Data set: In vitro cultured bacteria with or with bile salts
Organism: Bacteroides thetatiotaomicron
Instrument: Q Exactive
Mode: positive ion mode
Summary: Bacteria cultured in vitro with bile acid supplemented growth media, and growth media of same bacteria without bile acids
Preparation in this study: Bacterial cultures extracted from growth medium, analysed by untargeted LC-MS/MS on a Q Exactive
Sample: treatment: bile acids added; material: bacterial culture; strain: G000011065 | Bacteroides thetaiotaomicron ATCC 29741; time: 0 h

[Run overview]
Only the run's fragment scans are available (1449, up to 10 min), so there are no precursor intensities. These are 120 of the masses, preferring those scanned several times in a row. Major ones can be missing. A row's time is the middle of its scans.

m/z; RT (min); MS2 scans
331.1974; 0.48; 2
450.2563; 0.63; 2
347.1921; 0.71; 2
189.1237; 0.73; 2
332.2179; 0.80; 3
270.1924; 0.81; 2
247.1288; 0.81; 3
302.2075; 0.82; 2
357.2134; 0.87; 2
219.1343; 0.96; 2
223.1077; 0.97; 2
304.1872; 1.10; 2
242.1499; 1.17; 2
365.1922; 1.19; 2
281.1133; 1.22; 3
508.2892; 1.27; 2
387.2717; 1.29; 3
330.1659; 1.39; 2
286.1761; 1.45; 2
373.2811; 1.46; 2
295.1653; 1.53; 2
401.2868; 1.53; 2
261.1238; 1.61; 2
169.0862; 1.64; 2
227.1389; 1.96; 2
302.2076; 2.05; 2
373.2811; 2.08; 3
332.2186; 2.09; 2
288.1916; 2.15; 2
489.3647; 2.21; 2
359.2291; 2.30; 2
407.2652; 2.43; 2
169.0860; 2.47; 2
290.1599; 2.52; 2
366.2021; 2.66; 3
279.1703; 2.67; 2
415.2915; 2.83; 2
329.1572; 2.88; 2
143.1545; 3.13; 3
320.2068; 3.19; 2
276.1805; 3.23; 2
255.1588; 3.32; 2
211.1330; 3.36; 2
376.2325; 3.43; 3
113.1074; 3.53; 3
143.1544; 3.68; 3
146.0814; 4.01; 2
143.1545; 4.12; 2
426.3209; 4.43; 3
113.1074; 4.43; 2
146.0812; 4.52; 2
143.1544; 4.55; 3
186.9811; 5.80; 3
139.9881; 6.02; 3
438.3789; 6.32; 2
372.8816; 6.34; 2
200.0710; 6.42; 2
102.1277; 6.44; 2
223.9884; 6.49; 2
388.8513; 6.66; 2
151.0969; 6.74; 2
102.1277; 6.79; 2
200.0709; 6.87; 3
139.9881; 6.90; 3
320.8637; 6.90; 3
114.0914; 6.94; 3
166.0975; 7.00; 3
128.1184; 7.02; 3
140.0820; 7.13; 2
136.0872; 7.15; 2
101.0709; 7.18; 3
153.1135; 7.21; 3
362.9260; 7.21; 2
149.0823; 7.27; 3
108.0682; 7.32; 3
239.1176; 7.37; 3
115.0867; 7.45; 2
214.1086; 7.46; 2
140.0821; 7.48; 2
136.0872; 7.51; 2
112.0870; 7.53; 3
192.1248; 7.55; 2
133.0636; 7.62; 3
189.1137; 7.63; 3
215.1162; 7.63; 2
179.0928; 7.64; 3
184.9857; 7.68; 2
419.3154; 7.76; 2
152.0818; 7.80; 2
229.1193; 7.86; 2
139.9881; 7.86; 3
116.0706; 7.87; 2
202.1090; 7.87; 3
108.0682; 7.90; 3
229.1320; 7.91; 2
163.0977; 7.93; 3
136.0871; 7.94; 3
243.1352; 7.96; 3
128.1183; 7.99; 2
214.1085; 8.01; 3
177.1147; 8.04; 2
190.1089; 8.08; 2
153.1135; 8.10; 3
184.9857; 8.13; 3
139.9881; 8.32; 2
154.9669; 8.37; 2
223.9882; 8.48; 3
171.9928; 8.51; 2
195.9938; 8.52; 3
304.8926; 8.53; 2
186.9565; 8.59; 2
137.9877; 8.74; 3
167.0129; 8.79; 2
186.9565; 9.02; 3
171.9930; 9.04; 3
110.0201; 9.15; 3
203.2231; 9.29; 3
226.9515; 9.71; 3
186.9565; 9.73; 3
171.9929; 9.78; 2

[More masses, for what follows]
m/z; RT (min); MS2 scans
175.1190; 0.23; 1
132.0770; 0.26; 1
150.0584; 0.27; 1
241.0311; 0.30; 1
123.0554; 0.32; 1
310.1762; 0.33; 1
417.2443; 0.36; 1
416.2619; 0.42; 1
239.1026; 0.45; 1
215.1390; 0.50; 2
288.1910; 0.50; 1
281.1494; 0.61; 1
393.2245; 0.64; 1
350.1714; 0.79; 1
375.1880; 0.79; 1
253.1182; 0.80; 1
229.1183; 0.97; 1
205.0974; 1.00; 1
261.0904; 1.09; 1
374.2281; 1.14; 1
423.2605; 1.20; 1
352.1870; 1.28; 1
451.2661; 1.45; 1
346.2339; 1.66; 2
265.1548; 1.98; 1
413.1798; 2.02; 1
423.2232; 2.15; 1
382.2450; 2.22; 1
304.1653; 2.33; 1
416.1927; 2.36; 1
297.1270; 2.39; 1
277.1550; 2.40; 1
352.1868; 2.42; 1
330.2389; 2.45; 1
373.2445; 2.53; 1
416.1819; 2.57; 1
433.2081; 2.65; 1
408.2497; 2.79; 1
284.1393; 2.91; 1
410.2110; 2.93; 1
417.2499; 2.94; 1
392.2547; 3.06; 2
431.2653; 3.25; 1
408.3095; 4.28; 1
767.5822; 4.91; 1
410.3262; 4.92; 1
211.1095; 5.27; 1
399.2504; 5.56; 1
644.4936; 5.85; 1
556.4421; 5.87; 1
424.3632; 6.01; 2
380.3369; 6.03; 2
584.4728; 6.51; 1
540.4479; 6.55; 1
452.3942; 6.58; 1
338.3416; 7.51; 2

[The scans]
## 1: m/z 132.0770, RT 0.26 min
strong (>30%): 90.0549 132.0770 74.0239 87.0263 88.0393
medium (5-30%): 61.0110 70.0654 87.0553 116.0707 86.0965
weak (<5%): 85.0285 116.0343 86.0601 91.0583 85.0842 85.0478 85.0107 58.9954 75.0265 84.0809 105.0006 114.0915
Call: Tentatively Creatine, CN(CC(=O)O)C(=N)N (C4H9N3O2, [M+H]+). Confidence 0.61.
Candidates for C4H9N3O2 [M+H]+, with the chance of each: 0.61 Creatine, CN(CC(=O)O)C(=N)N; 0.08 2-carbamimidamidopropanoic acid, CC(NC(=N)N)C(=O)O; 0.31 not listed
Peak assignments: 132.0770: precursor; 90.0549: C3H8NO2+; 88.0393: C3H6NO2+; 87.0553: C3H7N2O+; 74.0239: C2H4NO2+

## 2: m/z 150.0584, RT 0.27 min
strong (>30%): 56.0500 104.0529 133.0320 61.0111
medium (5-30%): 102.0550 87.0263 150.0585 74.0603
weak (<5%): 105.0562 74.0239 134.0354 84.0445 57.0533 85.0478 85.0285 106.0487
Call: [M+H]+ of Methionine (C5H11NO2S); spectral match. CSCCC(N)C(=O)O No standard was run, so an isomer is possible.
Peak assignments: 150.0585: precursor; 133.0320: C5H9O2S+; 104.0529: C4H10NS+; 102.0550: C4H8NO2+; 87.0263: C4H7S+; 85.0285: C4H5O2+; 84.0445: C4H6NO+; 74.0603: C3H8NO+; 74.0239: C2H4NO2+; 61.0111: C2H5S+; 56.0500: C3H6N+

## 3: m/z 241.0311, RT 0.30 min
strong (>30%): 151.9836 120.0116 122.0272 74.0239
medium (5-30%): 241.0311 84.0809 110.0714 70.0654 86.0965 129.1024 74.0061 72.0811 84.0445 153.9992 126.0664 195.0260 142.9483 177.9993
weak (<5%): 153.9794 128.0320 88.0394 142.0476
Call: Formula C6H12N2O4S2, ion [M+H]+. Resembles Cystine (NC(CSSCC(N)C(=O)O)C(=O)O) but not peak for peak; possibly an isomer.
Peak assignments: 241.0311: precursor; 195.0260: C5H11N2O2S2+; 177.9993: C5H8NO2S2+; 153.9992: C3H8NO2S2+; 151.9836: C3H6NO2S2+; 122.0272: C3H8NO2S+; 120.0116: C3H6NO2S+; 88.0394: C3H6NO2+; 74.0239: C2H4NO2+; 74.0061: C2H4NS+

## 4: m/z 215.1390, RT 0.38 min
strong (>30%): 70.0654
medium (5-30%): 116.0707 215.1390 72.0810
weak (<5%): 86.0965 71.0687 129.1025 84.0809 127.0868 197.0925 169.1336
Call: [M+H]+, C10H18N2O3, CC(C)C(NC(=O)C1CCCN1)C(=O)O, H-Pro-Val-OH [level 2].
Peak assignments: 215.1390: precursor; 169.1336: C9H17N2O+; 129.1025: C6H13N2O+; 116.0707: C5H10NO2+; 86.0965: C5H12N+; 84.0809: C5H10N+; 72.0810: C4H10N+ valine immonium; 70.0654: C4H8N+ pyrrolinium (proline/pyrrolidine immonium)

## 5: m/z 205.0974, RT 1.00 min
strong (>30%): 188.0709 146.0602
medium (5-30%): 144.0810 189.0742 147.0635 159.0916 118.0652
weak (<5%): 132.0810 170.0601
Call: Level 2: Tryptophan | C11H12N2O2 | [M+H]+ | NC(Cc1c[nH]c2ccccc12)C(=O)O Alternative with the same formula: O=C(O)CNCc1c[nH]c2ccccc12.
Peak assignments: 188.0709: C11H10NO2+; 170.0601: C11H8NO+; 159.0916: C10H11N2+; 146.0602: C9H8NO+; 144.0810: C10H10N+; 132.0810: C9H10N+; 118.0652: C8H8N+

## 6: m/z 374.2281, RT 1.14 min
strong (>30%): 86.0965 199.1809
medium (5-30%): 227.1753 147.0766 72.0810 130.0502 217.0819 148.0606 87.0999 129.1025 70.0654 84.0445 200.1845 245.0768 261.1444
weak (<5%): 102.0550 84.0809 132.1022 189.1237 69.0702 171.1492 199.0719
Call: [M+H]+ of C17H31N3O6; a weak lead is Ile-Ile-Glu, CCC(C)C(N)C(=O)NC(C(=O)NC(CCC(=O)O)C(=O)O)C(C)CC or something close to it. Confidence 0.51.
Candidates for C17H31N3O6 [M+H]+, with the chance of each: 0.16 Ile-Ile-Glu, CCC(C)C(N)C(=O)NC(C(=O)NC(CCC(=O)O)C(=O)O)C(C)CC; 0.10 Leu-Leu-Glu, CC(C)CC(N)C(=O)NC(CC(C)C)C(=O)NC(CCC(=O)O)C(=O)O; 0.07 Ile-Leu-Glu, CCC(C)C(N)C(=O)NC(CC(C)C)C(=O)NC(CCC(=O)O)C(=O)O; 0.05 Leu-Ile-Glu, CCC(C)C(NC(=O)C(N)CC(C)C)C(=O)NC(CCC(=O)O)C(=O)O; 0.62 not listed
Peak assignments: 261.1444: C11H21N2O5+; 245.0768: C9H13N2O6+; 227.1753: C12H23N2O2+; 217.0819: C8H13N2O5+; 199.1809: C11H23N2O+; 148.0606: C5H10NO4+; 147.0766: C5H11N2O3+; 130.0502: C5H8NO3+; 129.1025: C6H13N2O+; 102.0550: C4H8NO2+; 86.0965: C5H12N+; 84.0809: C5H10N+; 84.0445: C4H6NO+; 72.0810: C4H10N+; 70.0654: C4H8N+

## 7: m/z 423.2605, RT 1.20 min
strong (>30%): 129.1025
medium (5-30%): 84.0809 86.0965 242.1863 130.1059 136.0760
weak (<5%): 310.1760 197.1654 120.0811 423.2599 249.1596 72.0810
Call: [M+H]+ of C21H34N4O5; a weak lead is Lys-Leu-Tyr, CC(C)CC(NC(=O)C(N)CCCCN)C(=O)NC(Cc1ccc(O)cc1)C(=O)O or something close to it. Confidence 0.53.
Candidates for C21H34N4O5 [M+H]+, with the chance of each: 0.24 Lys-Leu-Tyr, CC(C)CC(NC(=O)C(N)CCCCN)C(=O)NC(Cc1ccc(O)cc1)C(=O)O; 0.13 Lys-Ile-Tyr, CCC(C)C(NC(=O)C(N)CCCCN)C(=O)NC(Cc1ccc(O)cc1)C(=O)O; 0.11 Leu-Lys-Tyr, CC(C)CC(N)C(=O)NC(CCCCN)C(=O)NC(Cc1ccc(O)cc1)C(=O)O; 0.52 not listed
Peak assignments: 423.2599: precursor; 242.1863: C12H24N3O2+; 136.0760: C8H10NO+; 129.1025: C6H13N2O+; 86.0965: C5H12N+; 84.0809: C5H10N+

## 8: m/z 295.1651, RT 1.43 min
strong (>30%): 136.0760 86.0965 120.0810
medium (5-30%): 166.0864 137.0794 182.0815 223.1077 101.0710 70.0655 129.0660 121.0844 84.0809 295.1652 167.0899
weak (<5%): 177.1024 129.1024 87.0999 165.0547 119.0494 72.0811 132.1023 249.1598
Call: Formula C15H22N2O4, ion [M+H]+. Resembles H-Tyr-Leu-OH (CC(C)CC(NC(=O)C(N)Cc1ccc(O)cc1)C(=O)O) but not peak for peak; possibly an isomer.
Peak assignments: 295.1652: precursor; 249.1598: C14H21N2O2+; 177.1024: C10H13N2O+; 166.0864: C9H12NO2+; 136.0760: C8H10NO+; 132.1023: C6H14NO2+; 129.1024: C6H13N2O+; 120.0810: C8H10N+; 119.0494: C8H7O+; 86.0965: C5H12N+; 84.0809: C5H10N+; 72.0811: C4H10N+; 70.0655: C4H8N+

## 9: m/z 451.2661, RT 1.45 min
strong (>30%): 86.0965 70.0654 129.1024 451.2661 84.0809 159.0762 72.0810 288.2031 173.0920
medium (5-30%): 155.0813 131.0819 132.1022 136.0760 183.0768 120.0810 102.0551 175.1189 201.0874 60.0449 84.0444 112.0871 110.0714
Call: [M+H]+ of C21H34N6O5; a weak lead is Ile-Arg-Tyr, CCC(C)C(N)C(=O)NC(CCCN=C(N)N)C(=O)NC(Cc1ccc(O)cc1)C(=O)O or something close to it. Confidence 0.51.
Peak assignments: 451.2661: precursor; 288.2031: C12H26N5O3+; 201.0874: C8H13N2O4+; 183.0768: C8H11N2O3+; 175.1189: C6H15N4O2+; 173.0920: C7H13N2O3+; 159.0762: C6H11N2O3+; 155.0813: C7H11N2O2+; 136.0760: C8H10NO+; 132.1022: C6H14NO2+; 131.0819: C5H11N2O2+; 129.1024: C6H13N2O+; 120.0810: C8H10N+; 112.0871: C5H10N3+; 110.0714: C5H8N3+; 102.0551: C4H8NO2+; 86.0965: C5H12N+; 84.0809: C5H10N+; 84.0444: C4H6NO+; 72.0810: C4H10N+; 70.0654: C4H8N+; 60.0449: C2H6NO+

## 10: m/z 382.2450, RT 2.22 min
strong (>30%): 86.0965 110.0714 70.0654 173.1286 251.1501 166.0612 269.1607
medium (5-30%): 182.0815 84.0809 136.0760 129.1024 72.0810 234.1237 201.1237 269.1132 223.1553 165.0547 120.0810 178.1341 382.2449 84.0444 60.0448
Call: [M+H]+ of C18H31N5O4; a weak lead is CCC(C)C(NC(=O)C(Cc1cnc[nH]1)NC(=O)C(N)CC(C)C)C(=O)O or something close to it. Confidence 0.52. Class: Polypeptides.
Peak assignments: 382.2449: precursor; 269.1607: C12H21N4O3+; 251.1501: C12H19N4O2+; 234.1237: C12H16N3O2+; 223.1553: C11H19N4O+; 201.1237: C9H17N2O3+; 182.0815: C9H12NO3+; 178.1341: C10H16N3+; 173.1286: C8H17N2O2+; 166.0612: C7H8N3O2+; 165.0547: C9H9O3+; 136.0760: C8H10NO+; 129.1024: C6H13N2O+; 120.0810: C8H10N+; 110.0714: C5H8N3+; 86.0965: C5H12N+; 84.0809: C5H10N+; 84.0444: C4H6NO+; 72.0810: C4H10N+; 70.0654: C4H8N+; 60.0448: C2H6NO+

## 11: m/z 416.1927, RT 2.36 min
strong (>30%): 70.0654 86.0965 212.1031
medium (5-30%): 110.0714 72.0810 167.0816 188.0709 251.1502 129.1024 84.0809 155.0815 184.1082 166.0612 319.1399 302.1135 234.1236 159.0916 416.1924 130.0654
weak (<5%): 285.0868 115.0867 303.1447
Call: [M+H]+ of C20H25N5O5; a weak lead is NC(=O)CC(NC(=O)C1CCCN1)C(=O)NC(Cc1c[nH]c2ccccc12)C(=O)O or something close to it. Confidence 0.68.
Peak assignments: 416.1924: precursor; 319.1399: C15H19N4O4+; 303.1447: C15H19N4O3+; 302.1135: C15H16N3O4+; 285.0868: C15H13N2O4+; 251.1502: C12H19N4O2+; 234.1236: C12H16N3O2+; 212.1031: C9H14N3O3+; 188.0709: C11H10NO2+; 184.1082: C8H14N3O2+; 167.0816: C8H11N2O2+; 166.0612: C7H8N3O2+; 159.0916: C10H11N2+; 155.0815: C7H11N2O2+; 130.0654: C9H8N+; 129.1024: C6H13N2O+; 115.0867: C5H11N2O+; 110.0714: C5H8N3+; 86.0965: C5H12N+; 84.0809: C5H10N+; 72.0810: C4H10N+; 70.0654: C4H8N+

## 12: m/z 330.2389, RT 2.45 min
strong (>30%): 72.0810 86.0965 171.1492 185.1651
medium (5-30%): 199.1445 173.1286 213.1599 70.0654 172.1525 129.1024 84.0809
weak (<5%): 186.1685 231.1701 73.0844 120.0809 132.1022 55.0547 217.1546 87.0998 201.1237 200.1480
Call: [M+H]+ of C16H31N3O4; a weak lead is Val-Val-Ile, CCC(C)C(NC(=O)C(NC(=O)C(N)C(C)C)C(C)C)C(=O)O or something close to it. Confidence 0.53.
Candidates for C16H31N3O4 [M+H]+, with the chance of each: 0.21 Val-Val-Ile, CCC(C)C(NC(=O)C(NC(=O)C(N)C(C)C)C(C)C)C(=O)O; 0.13 Val-Ile-Val, CCC(C)C(NC(=O)C(N)C(C)C)C(=O)NC(C(=O)O)C(C)C; 0.66 not listed
Peak assignments: 231.1701: C11H23N2O3+; 213.1599: C11H21N2O2+; 199.1445: C10H19N2O2+; 185.1651: C10H21N2O+; 173.1286: C8H17N2O2+; 171.1492: C9H19N2O+; 129.1024: C6H13N2O+; 120.0809: C8H10N+; 86.0965: C5H12N+; 84.0809: C5H10N+; 72.0810: C4H10N+; 70.0654: C4H8N+

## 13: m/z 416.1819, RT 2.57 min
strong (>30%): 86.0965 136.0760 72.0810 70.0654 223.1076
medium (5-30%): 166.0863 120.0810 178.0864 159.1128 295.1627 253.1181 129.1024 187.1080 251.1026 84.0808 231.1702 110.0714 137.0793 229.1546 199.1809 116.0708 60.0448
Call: [M+H]+ of C21H25N3O6; a weak lead is Tyr-Ser-Phe, NC(Cc1ccc(O)cc1)C(=O)NC(CO)C(=O)NC(Cc1ccccc1)C(=O)O or something close to it. Confidence 0.52.
Candidates for C21H25N3O6 [M+H]+, with the chance of each: 0.23 Tyr-Ser-Phe, NC(Cc1ccc(O)cc1)C(=O)NC(CO)C(=O)NC(Cc1ccccc1)C(=O)O; 0.05 Ser-Tyr-Phe, NC(CO)C(=O)NC(Cc1ccc(O)cc1)C(=O)NC(Cc1ccccc1)C(=O)O; 0.72 not listed
Peak assignments: 253.1181: C12H17N2O4+; 251.1026: C12H15N2O4+; 229.1546: C11H21N2O3+; 223.1076: C11H15N2O3+; 187.1080: C8H15N2O3+; 178.0864: C10H12NO2+; 166.0863: C9H12NO2+; 159.1128: C7H15N2O2+; 136.0760: C8H10NO+; 129.1024: C6H13N2O+; 120.0810: C8H10N+; 116.0708: C5H10NO2+; 110.0714: C5H8N3+; 86.0965: C5H12N+; 84.0808: C5H10N+; 72.0810: C4H10N+; 70.0654: C4H8N+; 60.0448: C2H6NO+

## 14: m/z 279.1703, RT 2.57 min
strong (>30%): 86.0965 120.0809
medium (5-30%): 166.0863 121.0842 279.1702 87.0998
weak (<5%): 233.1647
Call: Putatively H-Leu-Phe-OH (C15H22N2O3, [M+H]+): CC(C)CC(N)C(=O)NC(Cc1ccccc1)C(=O)O Isomers are not excluded.
Peak assignments: 279.1702: precursor; 166.0863: C9H12NO2+; 120.0809: C8H10N+; 86.0965: C5H12N+

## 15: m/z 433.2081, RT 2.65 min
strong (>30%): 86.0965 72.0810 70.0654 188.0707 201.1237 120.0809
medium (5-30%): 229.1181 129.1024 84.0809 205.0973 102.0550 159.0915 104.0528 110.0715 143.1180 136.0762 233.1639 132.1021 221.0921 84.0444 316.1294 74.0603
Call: [M+H]+ of C21H28N4O6; a weak lead is CC(C)C(N)C(=O)NC(CCC(=O)O)C(=O)NC(Cc1c[nH]c2ccccc12)C(=O)O or something close to it. Confidence 0.52.
Candidates for C21H28N4O6 [M+H]+, with the chance of each: 0.34 CC(C)C(N)C(=O)NC(CCC(=O)O)C(=O)NC(Cc1c[nH]c2ccccc12)C(=O)O; 0.07 CC(C)C(NC(=O)C(N)CCC(=O)O)C(=O)NC(Cc1c[nH]c2ccccc12)C(=O)O; 0.59 not listed
Peak assignments: 316.1294: C16H18N3O4+; 229.1181: C10H17N2O4+; 221.0921: C11H13N2O3+; 205.0973: C11H13N2O2+; 201.1237: C9H17N2O3+; 188.0707: C11H10NO2+; 159.0915: C10H11N2+; 143.1180: C7H15N2O+; 136.0762: C8H10NO+; 132.1021: C6H14NO2+; 129.1024: C6H13N2O+; 120.0809: C8H10N+; 110.0715: C5H8N3+; 102.0550: C4H8NO2+; 86.0965: C5H12N+; 84.0809: C5H10N+; 84.0444: C4H6NO+; 74.0603: C3H8NO+; 72.0810: C4H10N+; 70.0654: C4H8N+

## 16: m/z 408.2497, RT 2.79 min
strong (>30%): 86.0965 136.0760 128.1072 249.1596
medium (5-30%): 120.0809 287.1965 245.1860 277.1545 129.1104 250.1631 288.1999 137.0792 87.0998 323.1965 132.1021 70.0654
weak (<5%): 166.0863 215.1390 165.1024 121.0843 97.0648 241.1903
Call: [M+H]+ of C21H33N3O5; a weak lead is Tyr-Leu-Ile, CCC(C)C(NC(=O)C(CC(C)C)NC(=O)C(N)Cc1ccc(O)cc1)C(=O)O or something close to it. Confidence 0.51.
Peak assignments: 323.1965: C17H27N2O4+; 287.1965: C14H27N2O4+; 277.1545: C15H21N2O3+; 249.1596: C14H21N2O2+; 245.1860: C12H25N2O3+; 136.0760: C8H10NO+; 132.1021: C6H14NO2+; 128.1072: C7H14NO+; 120.0809: C8H10N+; 86.0965: C5H12N+; 70.0654: C4H8N+

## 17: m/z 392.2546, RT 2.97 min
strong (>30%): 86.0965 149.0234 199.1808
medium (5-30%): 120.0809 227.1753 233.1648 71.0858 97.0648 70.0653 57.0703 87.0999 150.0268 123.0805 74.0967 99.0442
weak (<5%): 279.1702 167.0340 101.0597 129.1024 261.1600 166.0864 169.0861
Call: [M+H]+ of C21H33N3O4; a weak lead is Leu-Leu-Phe, CC(C)CC(N)C(=O)NC(CC(C)C)C(=O)NC(Cc1ccccc1)C(=O)O or something close to it. Confidence 0.52. Class: Polypeptides.
Candidates for C21H33N3O4 [M+H]+, with the chance of each: 0.23 Leu-Leu-Phe, CC(C)CC(N)C(=O)NC(CC(C)C)C(=O)NC(Cc1ccccc1)C(=O)O; 0.10 Leu-Ile-Phe, CCC(C)C(NC(=O)C(N)CC(C)C)C(=O)NC(Cc1ccccc1)C(=O)O; 0.06 Ile-Leu-Phe, CCC(C)C(N)C(=O)NC(CC(C)C)C(=O)NC(Cc1ccccc1)C(=O)O; 0.06 Ile-Ile-Phe, CCC(C)C(N)C(=O)NC(C(=O)NC(Cc1ccccc1)C(=O)O)C(C)CC; 0.55 not listed
Peak assignments: 279.1702: C15H23N2O3+; 261.1600: C15H21N2O2+; 233.1648: C14H21N2O+; 227.1753: C12H23N2O2+; 199.1808: C11H23N2O+; 167.0340: C8H7O4+; 166.0864: C9H12NO2+; 149.0234: C8H5O3+; 129.1024: C6H13N2O+; 123.0805: C8H11O+; 120.0809: C8H10N+; 101.0597: C5H9O2+; 99.0442: C5H7O2+; 97.0648: C6H9O+; 86.0965: C5H12N+; 74.0967: C4H12N+; 71.0858: C5H11+; 70.0653: C4H8N+; 57.0703: C4H9+

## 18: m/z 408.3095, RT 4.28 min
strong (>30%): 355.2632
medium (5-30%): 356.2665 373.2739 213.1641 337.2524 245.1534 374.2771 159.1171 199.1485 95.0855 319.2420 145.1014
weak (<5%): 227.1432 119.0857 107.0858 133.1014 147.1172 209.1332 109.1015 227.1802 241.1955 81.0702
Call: [M+NH4]+ of C24H38O4; a weak lead is 7alpha-hydroxy-3-oxo-5beta-cholan-24-oate, CC(CCC(=O)O)C1CCC2C3C(O)CC4CC(=O)CCC4(C)C3CCC12C or something close to it. Confidence 0.68.
Peak assignments: 373.2739: C24H37O3+; 355.2632: C24H35O2+; 337.2524: C24H33O+; 319.2420: C24H31+; 213.1641: C16H21+; 209.1332: C16H17+; 199.1485: C15H19+; 159.1171: C12H15+; 147.1172: C11H15+; 145.1014: C11H13+; 133.1014: C10H13+; 119.0857: C9H11+; 109.1015: C8H13+; 107.0858: C8H11+; 95.0855: C7H11+

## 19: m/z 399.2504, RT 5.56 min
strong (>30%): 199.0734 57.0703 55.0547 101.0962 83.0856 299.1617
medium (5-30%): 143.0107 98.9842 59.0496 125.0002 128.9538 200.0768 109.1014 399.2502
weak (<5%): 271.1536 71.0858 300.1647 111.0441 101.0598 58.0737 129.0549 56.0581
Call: Tri(butoxyethyl)phosphate, CCCCOCCOP(=O)(OCCOCCCC)OCCOCCCC; C18H39O7P, [M+H]+. No standard was run. Confidence 0.96. Class: Organic phosphoric acids and derivatives.
Candidates for C18H39O7P [M+H]+, with the chance of each: 0.96 Tri(butoxyethyl)phosphate, CCCCOCCOP(=O)(OCCOCCCC)OCCOCCCC; 0.04 not listed
Peak assignments: 399.2502: precursor; 299.1617: C12H28O6P+; 199.0734: C6H16O5P+; 143.0107: C2H8O5P+; 125.0002: C2H6O4P+; 109.1014: C8H13+; 101.0962: C6H13O+; 98.9842: H4O4P+; 83.0856: C6H11+; 59.0496: C3H7O+; 57.0703: C4H9+; 55.0547: C4H7+

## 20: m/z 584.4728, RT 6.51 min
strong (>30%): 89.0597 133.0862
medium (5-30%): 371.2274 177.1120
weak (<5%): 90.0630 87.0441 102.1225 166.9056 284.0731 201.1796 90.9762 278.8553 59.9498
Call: [M+NH4]+ of C30H62O9; a weak lead is CCCCCCCCCCCCCCOCCOCCOCCOCCOCCOCCOCCOCCO or something close to it. Confidence 0.60.
Peak assignments: 371.2274: C16H35O9+; 177.1120: C8H17O4+; 133.0862: C6H13O3+; 89.0597: C4H9O2+

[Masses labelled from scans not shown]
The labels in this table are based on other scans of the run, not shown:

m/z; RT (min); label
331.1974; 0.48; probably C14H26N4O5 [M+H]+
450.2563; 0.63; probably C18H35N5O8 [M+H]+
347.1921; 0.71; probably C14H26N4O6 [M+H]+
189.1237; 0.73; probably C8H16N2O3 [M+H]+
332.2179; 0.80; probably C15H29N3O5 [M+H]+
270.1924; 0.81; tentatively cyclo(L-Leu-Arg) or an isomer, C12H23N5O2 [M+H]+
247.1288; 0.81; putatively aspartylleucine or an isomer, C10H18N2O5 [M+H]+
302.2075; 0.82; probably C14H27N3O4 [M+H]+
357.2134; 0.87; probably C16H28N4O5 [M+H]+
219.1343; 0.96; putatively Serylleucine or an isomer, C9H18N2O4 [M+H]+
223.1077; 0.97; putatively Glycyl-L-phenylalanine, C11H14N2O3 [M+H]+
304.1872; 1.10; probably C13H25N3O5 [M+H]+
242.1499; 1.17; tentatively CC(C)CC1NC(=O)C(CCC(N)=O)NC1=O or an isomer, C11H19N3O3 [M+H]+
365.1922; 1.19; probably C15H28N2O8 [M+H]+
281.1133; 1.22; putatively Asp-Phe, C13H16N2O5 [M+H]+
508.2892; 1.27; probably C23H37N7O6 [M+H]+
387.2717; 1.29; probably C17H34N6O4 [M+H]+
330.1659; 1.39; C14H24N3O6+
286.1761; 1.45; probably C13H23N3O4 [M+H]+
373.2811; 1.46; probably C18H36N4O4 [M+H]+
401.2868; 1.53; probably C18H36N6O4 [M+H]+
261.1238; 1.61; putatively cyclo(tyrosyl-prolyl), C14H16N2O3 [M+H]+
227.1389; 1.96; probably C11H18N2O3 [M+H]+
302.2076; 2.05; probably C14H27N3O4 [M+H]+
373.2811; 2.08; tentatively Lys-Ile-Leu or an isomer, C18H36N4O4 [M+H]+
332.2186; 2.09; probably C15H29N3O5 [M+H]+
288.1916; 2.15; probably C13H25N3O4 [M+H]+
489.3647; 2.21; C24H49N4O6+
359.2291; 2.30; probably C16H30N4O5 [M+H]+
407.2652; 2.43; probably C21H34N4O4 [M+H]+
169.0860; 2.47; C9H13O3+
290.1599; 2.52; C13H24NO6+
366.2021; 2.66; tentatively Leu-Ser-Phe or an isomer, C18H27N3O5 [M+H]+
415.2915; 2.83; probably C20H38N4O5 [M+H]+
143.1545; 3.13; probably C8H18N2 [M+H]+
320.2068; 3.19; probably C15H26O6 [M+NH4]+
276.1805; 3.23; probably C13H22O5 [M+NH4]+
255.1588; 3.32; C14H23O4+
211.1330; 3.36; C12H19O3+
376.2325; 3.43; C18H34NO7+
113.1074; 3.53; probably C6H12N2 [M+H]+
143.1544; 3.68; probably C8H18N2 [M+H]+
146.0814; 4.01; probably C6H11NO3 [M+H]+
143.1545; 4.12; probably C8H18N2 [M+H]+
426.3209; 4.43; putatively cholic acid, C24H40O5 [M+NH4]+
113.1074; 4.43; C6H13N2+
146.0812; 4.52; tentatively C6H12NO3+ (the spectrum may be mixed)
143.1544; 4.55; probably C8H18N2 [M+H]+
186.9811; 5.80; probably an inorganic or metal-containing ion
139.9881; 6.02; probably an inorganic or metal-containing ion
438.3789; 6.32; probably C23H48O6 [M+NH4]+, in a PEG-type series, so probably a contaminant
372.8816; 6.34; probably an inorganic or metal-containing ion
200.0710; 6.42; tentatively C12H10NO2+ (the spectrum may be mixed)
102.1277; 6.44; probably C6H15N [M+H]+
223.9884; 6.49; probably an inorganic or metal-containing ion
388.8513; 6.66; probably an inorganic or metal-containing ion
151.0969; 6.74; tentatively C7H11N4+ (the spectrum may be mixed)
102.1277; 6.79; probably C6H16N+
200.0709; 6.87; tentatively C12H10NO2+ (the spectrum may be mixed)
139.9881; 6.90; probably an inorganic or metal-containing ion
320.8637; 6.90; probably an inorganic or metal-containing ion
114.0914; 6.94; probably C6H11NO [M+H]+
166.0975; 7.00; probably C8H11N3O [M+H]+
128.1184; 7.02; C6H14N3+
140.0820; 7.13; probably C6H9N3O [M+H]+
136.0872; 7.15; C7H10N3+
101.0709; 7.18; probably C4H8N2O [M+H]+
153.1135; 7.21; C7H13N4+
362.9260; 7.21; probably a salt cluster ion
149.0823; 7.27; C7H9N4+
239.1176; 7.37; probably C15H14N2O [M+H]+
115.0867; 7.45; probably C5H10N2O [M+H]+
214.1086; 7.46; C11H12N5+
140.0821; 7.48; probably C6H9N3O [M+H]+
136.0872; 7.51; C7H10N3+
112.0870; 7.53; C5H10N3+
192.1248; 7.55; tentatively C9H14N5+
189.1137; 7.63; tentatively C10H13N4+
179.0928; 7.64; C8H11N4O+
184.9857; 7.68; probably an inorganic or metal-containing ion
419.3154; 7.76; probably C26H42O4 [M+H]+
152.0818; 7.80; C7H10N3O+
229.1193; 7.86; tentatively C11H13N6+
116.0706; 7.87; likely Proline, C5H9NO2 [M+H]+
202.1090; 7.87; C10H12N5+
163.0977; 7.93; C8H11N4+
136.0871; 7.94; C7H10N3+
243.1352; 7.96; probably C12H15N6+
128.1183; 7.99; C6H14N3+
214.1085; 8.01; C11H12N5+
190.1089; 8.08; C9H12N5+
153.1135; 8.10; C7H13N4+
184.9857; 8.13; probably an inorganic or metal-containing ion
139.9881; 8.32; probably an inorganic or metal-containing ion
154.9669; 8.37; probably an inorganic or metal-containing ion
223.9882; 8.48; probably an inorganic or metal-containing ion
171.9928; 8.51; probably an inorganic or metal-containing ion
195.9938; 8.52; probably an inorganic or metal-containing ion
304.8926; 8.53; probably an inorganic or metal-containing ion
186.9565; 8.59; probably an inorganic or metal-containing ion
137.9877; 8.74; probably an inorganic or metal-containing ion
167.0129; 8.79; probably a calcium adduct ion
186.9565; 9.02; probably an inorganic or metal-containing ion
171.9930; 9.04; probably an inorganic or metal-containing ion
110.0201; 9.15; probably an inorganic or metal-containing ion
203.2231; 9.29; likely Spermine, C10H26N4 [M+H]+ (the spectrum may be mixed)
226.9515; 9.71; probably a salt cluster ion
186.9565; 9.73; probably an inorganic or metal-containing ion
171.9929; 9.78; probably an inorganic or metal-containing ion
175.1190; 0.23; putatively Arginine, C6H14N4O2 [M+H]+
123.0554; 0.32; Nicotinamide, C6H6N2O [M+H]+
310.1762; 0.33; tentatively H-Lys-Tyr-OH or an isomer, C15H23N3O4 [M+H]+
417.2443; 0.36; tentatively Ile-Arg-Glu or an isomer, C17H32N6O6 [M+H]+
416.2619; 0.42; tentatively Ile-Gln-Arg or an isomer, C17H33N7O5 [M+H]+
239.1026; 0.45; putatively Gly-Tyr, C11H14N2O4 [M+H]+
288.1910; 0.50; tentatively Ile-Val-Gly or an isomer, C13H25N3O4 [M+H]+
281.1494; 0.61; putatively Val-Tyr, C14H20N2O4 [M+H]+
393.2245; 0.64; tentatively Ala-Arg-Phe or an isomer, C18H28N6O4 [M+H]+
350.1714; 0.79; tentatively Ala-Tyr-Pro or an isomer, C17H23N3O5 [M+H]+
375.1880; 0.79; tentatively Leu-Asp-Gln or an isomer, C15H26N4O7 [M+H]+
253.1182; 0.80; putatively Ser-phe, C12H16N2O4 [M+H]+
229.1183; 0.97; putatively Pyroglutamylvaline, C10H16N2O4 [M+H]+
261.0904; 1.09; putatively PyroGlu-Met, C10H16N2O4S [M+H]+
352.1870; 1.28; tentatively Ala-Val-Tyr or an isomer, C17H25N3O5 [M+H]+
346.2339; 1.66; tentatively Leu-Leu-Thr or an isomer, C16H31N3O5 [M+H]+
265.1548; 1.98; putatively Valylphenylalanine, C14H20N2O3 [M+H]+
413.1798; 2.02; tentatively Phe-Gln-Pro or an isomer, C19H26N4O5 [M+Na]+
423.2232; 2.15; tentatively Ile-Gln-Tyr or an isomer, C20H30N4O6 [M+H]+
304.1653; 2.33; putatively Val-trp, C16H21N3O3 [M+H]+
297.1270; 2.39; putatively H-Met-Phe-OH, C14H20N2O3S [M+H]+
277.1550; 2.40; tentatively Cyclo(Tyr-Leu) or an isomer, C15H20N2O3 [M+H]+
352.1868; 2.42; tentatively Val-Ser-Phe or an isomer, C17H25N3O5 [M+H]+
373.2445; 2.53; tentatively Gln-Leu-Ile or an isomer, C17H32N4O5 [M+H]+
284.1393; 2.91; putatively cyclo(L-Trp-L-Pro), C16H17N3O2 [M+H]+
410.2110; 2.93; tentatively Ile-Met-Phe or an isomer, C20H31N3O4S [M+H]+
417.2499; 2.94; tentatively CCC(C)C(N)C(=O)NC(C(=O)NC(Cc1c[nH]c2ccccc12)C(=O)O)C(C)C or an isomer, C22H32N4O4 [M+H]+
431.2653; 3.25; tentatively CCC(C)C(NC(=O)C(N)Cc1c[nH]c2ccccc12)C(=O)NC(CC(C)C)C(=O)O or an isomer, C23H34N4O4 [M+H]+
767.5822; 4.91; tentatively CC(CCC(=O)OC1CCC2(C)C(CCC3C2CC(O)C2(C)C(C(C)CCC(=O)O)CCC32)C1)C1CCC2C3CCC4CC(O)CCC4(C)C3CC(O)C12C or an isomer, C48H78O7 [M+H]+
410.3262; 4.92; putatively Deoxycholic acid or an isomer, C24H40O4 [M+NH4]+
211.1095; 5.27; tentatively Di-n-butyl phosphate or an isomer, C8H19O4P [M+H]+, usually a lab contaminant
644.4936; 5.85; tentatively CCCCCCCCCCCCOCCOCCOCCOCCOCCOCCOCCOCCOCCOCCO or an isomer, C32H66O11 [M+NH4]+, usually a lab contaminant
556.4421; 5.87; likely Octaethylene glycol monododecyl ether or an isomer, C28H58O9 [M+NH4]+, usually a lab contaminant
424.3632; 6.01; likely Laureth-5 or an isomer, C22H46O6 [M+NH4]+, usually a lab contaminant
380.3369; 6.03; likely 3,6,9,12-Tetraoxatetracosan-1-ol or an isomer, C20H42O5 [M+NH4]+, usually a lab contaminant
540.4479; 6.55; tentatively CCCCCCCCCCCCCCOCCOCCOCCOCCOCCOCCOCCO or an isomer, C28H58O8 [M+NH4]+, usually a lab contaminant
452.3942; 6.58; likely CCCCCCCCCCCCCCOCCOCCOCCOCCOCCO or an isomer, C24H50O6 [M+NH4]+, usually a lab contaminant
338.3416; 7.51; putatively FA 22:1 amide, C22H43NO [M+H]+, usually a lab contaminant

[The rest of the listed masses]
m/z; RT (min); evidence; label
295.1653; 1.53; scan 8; tentatively H-Tyr-Leu-OH or an isomer, C15H22N2O4 [M+H]+
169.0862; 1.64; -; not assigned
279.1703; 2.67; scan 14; putatively H-Leu-Phe-OH or an isomer, C15H22N2O3 [M+H]+
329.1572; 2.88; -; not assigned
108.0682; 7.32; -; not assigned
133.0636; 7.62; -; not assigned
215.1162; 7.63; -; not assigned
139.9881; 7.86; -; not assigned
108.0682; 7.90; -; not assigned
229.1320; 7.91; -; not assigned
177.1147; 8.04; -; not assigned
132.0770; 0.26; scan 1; tentatively Creatine, C4H9N3O2 [M+H]+
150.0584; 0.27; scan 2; putatively Methionine, C5H11NO2S [M+H]+
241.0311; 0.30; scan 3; tentatively Cystine or an isomer, C6H12N2O4S2 [M+H]+
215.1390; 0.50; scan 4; putatively H-Pro-Val-OH, C10H18N2O3 [M+H]+
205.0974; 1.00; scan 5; putatively Tryptophan or an isomer, C11H12N2O2 [M+H]+
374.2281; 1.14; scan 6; tentatively Ile-Ile-Glu or an isomer, C17H31N3O6 [M+H]+
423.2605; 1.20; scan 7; tentatively Lys-Leu-Tyr or an isomer, C21H34N4O5 [M+H]+
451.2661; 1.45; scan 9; tentatively Ile-Arg-Tyr or an isomer, C21H34N6O5 [M+H]+
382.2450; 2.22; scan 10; tentatively CCC(C)C(NC(=O)C(Cc1cnc[nH]1)NC(=O)C(N)CC(C)C)C(=O)O or an isomer, C18H31N5O4 [M+H]+
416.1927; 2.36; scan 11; tentatively NC(=O)CC(NC(=O)C1CCCN1)C(=O)NC(Cc1c[nH]c2ccccc12)C(=O)O or an isomer, C20H25N5O5 [M+H]+
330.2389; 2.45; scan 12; tentatively Val-Val-Ile or an isomer, C16H31N3O4 [M+H]+
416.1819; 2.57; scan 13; tentatively Tyr-Ser-Phe or an isomer, C21H25N3O6 [M+H]+
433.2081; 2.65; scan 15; tentatively CC(C)C(N)C(=O)NC(CCC(=O)O)C(=O)NC(Cc1c[nH]c2ccccc12)C(=O)O or an isomer, C21H28N4O6 [M+H]+
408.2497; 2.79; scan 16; tentatively Tyr-Leu-Ile or an isomer, C21H33N3O5 [M+H]+
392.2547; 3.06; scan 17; tentatively Leu-Leu-Phe or an isomer, C21H33N3O4 [M+H]+
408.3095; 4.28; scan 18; tentatively 7alpha-hydroxy-3-oxo-5beta-cholan-24-oate or an isomer, C24H38O4 [M+NH4]+
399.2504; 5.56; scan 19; Tri(butoxyethyl)phosphate, C18H39O7P [M+H]+, usually a lab contaminant
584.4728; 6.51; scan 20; tentatively CCCCCCCCCCCCCCOCCOCCOCCOCCOCCOCCOCCOCCO or an isomer, C30H62O9 [M+NH4]+, usually a lab contaminant

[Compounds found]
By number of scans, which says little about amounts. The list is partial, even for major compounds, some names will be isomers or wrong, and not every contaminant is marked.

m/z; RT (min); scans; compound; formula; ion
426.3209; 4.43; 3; putatively cholic acid; C24H40O5; [M+NH4]+
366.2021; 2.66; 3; tentatively Leu-Ser-Phe or an isomer; C18H27N3O5; [M+H]+
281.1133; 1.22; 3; putatively Asp-Phe; C13H16N2O5; [M+H]+
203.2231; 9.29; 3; likely Spermine (the spectrum may be mixed); C10H26N4; [M+H]+
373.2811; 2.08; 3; tentatively Lys-Ile-Leu or an isomer; C18H36N4O4; [M+H]+
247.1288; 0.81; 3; putatively aspartylleucine or an isomer; C10H18N2O5; [M+H]+
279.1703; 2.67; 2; putatively H-Leu-Phe-OH or an isomer; C15H22N2O3; [M+H]+
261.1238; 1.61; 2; putatively cyclo(tyrosyl-prolyl); C14H16N2O3; [M+H]+
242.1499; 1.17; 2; tentatively CC(C)CC1NC(=O)C(CCC(N)=O)NC1=O or an isomer; C11H19N3O3; [M+H]+
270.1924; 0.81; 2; tentatively cyclo(L-Leu-Arg) or an isomer; C12H23N5O2; [M+H]+
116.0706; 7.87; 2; likely Proline; C5H9NO2; [M+H]+
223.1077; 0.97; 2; putatively Glycyl-L-phenylalanine; C11H14N2O3; [M+H]+
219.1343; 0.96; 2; putatively Serylleucine or an isomer; C9H18N2O4; [M+H]+
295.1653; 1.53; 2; tentatively H-Tyr-Leu-OH or an isomer; C15H22N2O4; [M+H]+
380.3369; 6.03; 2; likely 3,6,9,12-Tetraoxatetracosan-1-ol or an isomer, usually a lab contaminant; C20H42O5; [M+NH4]+
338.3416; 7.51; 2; putatively FA 22:1 amide, usually a lab contaminant; C22H43NO; [M+H]+
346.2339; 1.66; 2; tentatively Leu-Leu-Thr or an isomer; C16H31N3O5; [M+H]+
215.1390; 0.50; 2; putatively H-Pro-Val-OH; C10H18N2O3; [M+H]+
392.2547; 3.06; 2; tentatively Leu-Leu-Phe or an isomer; C21H33N3O4; [M+H]+
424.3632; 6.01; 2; likely Laureth-5 or an isomer, usually a lab contaminant; C22H46O6; [M+NH4]+
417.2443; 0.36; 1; tentatively Ile-Arg-Glu or an isomer; C17H32N6O6; [M+H]+
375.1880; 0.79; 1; tentatively Leu-Asp-Gln or an isomer; C15H26N4O7; [M+H]+
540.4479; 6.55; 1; tentatively CCCCCCCCCCCCCCOCCOCCOCCOCCOCCOCCOCCO or an isomer, usually a lab contaminant; C28H58O8; [M+NH4]+
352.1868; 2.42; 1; tentatively Val-Ser-Phe or an isomer; C17H25N3O5; [M+H]+
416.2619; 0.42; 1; tentatively Ile-Gln-Arg or an isomer; C17H33N7O5; [M+H]+
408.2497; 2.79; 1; tentatively Tyr-Leu-Ile or an isomer; C21H33N3O5; [M+H]+
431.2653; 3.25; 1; tentatively CCC(C)C(NC(=O)C(N)Cc1c[nH]c2ccccc12)C(=O)NC(CC(C)C)C(=O)O or an isomer; C23H34N4O4; [M+H]+
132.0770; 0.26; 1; tentatively Creatine; C4H9N3O2; [M+H]+
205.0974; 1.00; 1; putatively Tryptophan or an isomer; C11H12N2O2; [M+H]+
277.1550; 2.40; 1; tentatively Cyclo(Tyr-Leu) or an isomer; C15H20N2O3; [M+H]+
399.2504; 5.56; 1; Tri(butoxyethyl)phosphate, usually a lab contaminant; C18H39O7P; [M+H]+
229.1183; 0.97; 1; putatively Pyroglutamylvaline; C10H16N2O4; [M+H]+
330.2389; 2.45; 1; tentatively Val-Val-Ile or an isomer; C16H31N3O4; [M+H]+
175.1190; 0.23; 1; putatively Arginine; C6H14N4O2; [M+H]+
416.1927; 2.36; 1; tentatively NC(=O)CC(NC(=O)C1CCCN1)C(=O)NC(Cc1c[nH]c2ccccc12)C(=O)O or an isomer; C20H25N5O5; [M+H]+
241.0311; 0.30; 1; tentatively Cystine or an isomer; C6H12N2O4S2; [M+H]+
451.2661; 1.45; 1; tentatively Ile-Arg-Tyr or an isomer; C21H34N6O5; [M+H]+
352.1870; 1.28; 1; tentatively Ala-Val-Tyr or an isomer; C17H25N3O5; [M+H]+
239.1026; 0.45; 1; putatively Gly-Tyr; C11H14N2O4; [M+H]+
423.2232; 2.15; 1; tentatively Ile-Gln-Tyr or an isomer; C20H30N4O6; [M+H]+
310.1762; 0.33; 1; tentatively H-Lys-Tyr-OH or an isomer; C15H23N3O4; [M+H]+
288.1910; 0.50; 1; tentatively Ile-Val-Gly or an isomer; C13H25N3O4; [M+H]+
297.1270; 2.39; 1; putatively H-Met-Phe-OH; C14H20N2O3S; [M+H]+
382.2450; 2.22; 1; tentatively CCC(C)C(NC(=O)C(Cc1cnc[nH]1)NC(=O)C(N)CC(C)C)C(=O)O or an isomer; C18H31N5O4; [M+H]+
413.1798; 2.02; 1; tentatively Phe-Gln-Pro or an isomer; C19H26N4O5; [M+Na]+
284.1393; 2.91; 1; putatively cyclo(L-Trp-L-Pro); C16H17N3O2; [M+H]+
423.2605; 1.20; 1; tentatively Lys-Leu-Tyr or an isomer; C21H34N4O5; [M+H]+
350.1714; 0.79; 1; tentatively Ala-Tyr-Pro or an isomer; C17H23N3O5; [M+H]+
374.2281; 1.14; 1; tentatively Ile-Ile-Glu or an isomer; C17H31N3O6; [M+H]+
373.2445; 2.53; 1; tentatively Gln-Leu-Ile or an isomer; C17H32N4O5; [M+H]+
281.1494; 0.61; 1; putatively Val-Tyr; C14H20N2O4; [M+H]+
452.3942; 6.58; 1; likely CCCCCCCCCCCCCCOCCOCCOCCOCCOCCO or an isomer, usually a lab contaminant; C24H50O6; [M+NH4]+
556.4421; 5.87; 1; likely Octaethylene glycol monododecyl ether or an isomer, usually a lab contaminant; C28H58O9; [M+NH4]+
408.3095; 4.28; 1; tentatively 7alpha-hydroxy-3-oxo-5beta-cholan-24-oate or an isomer; C24H38O4; [M+NH4]+
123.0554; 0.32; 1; Nicotinamide; C6H6N2O; [M+H]+
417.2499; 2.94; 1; tentatively CCC(C)C(N)C(=O)NC(C(=O)NC(Cc1c[nH]c2ccccc12)C(=O)O)C(C)C or an isomer; C22H32N4O4; [M+H]+
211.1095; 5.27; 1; tentatively Di-n-butyl phosphate or an isomer, usually a lab contaminant; C8H19O4P; [M+H]+
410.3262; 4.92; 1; putatively Deoxycholic acid or an isomer; C24H40O4; [M+NH4]+
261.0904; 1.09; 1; putatively PyroGlu-Met; C10H16N2O4S; [M+H]+
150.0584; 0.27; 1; putatively Methionine; C5H11NO2S; [M+H]+
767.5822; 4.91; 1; tentatively CC(CCC(=O)OC1CCC2(C)C(CCC3C2CC(O)C2(C)C(C(C)CCC(=O)O)CCC32)C1)C1CCC2C3CCC4CC(O)CCC4(C)C3CC(O)C12C or an isomer; C48H78O7; [M+H]+
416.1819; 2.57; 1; tentatively Tyr-Ser-Phe or an isomer; C21H25N3O6; [M+H]+
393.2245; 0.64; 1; tentatively Ala-Arg-Phe or an isomer; C18H28N6O4; [M+H]+
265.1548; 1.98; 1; putatively Valylphenylalanine; C14H20N2O3; [M+H]+
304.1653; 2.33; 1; putatively Val-trp; C16H21N3O3; [M+H]+
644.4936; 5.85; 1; tentatively CCCCCCCCCCCCOCCOCCOCCOCCOCCOCCOCCOCCOCCOCCO or an isomer, usually a lab contaminant; C32H66O11; [M+NH4]+
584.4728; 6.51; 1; tentatively CCCCCCCCCCCCCCOCCOCCOCCOCCOCCOCCOCCOCCO or an isomer, usually a lab contaminant; C30H62O9; [M+NH4]+
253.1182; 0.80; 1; putatively Ser-phe; C12H16N2O4; [M+H]+
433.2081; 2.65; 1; tentatively CC(C)C(N)C(=O)NC(CCC(=O)O)C(=O)NC(Cc1c[nH]c2ccccc12)C(=O)O or an isomer; C21H28N4O6; [M+H]+
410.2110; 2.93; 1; tentatively Ile-Met-Phe or an isomer; C20H31N3O4S; [M+H]+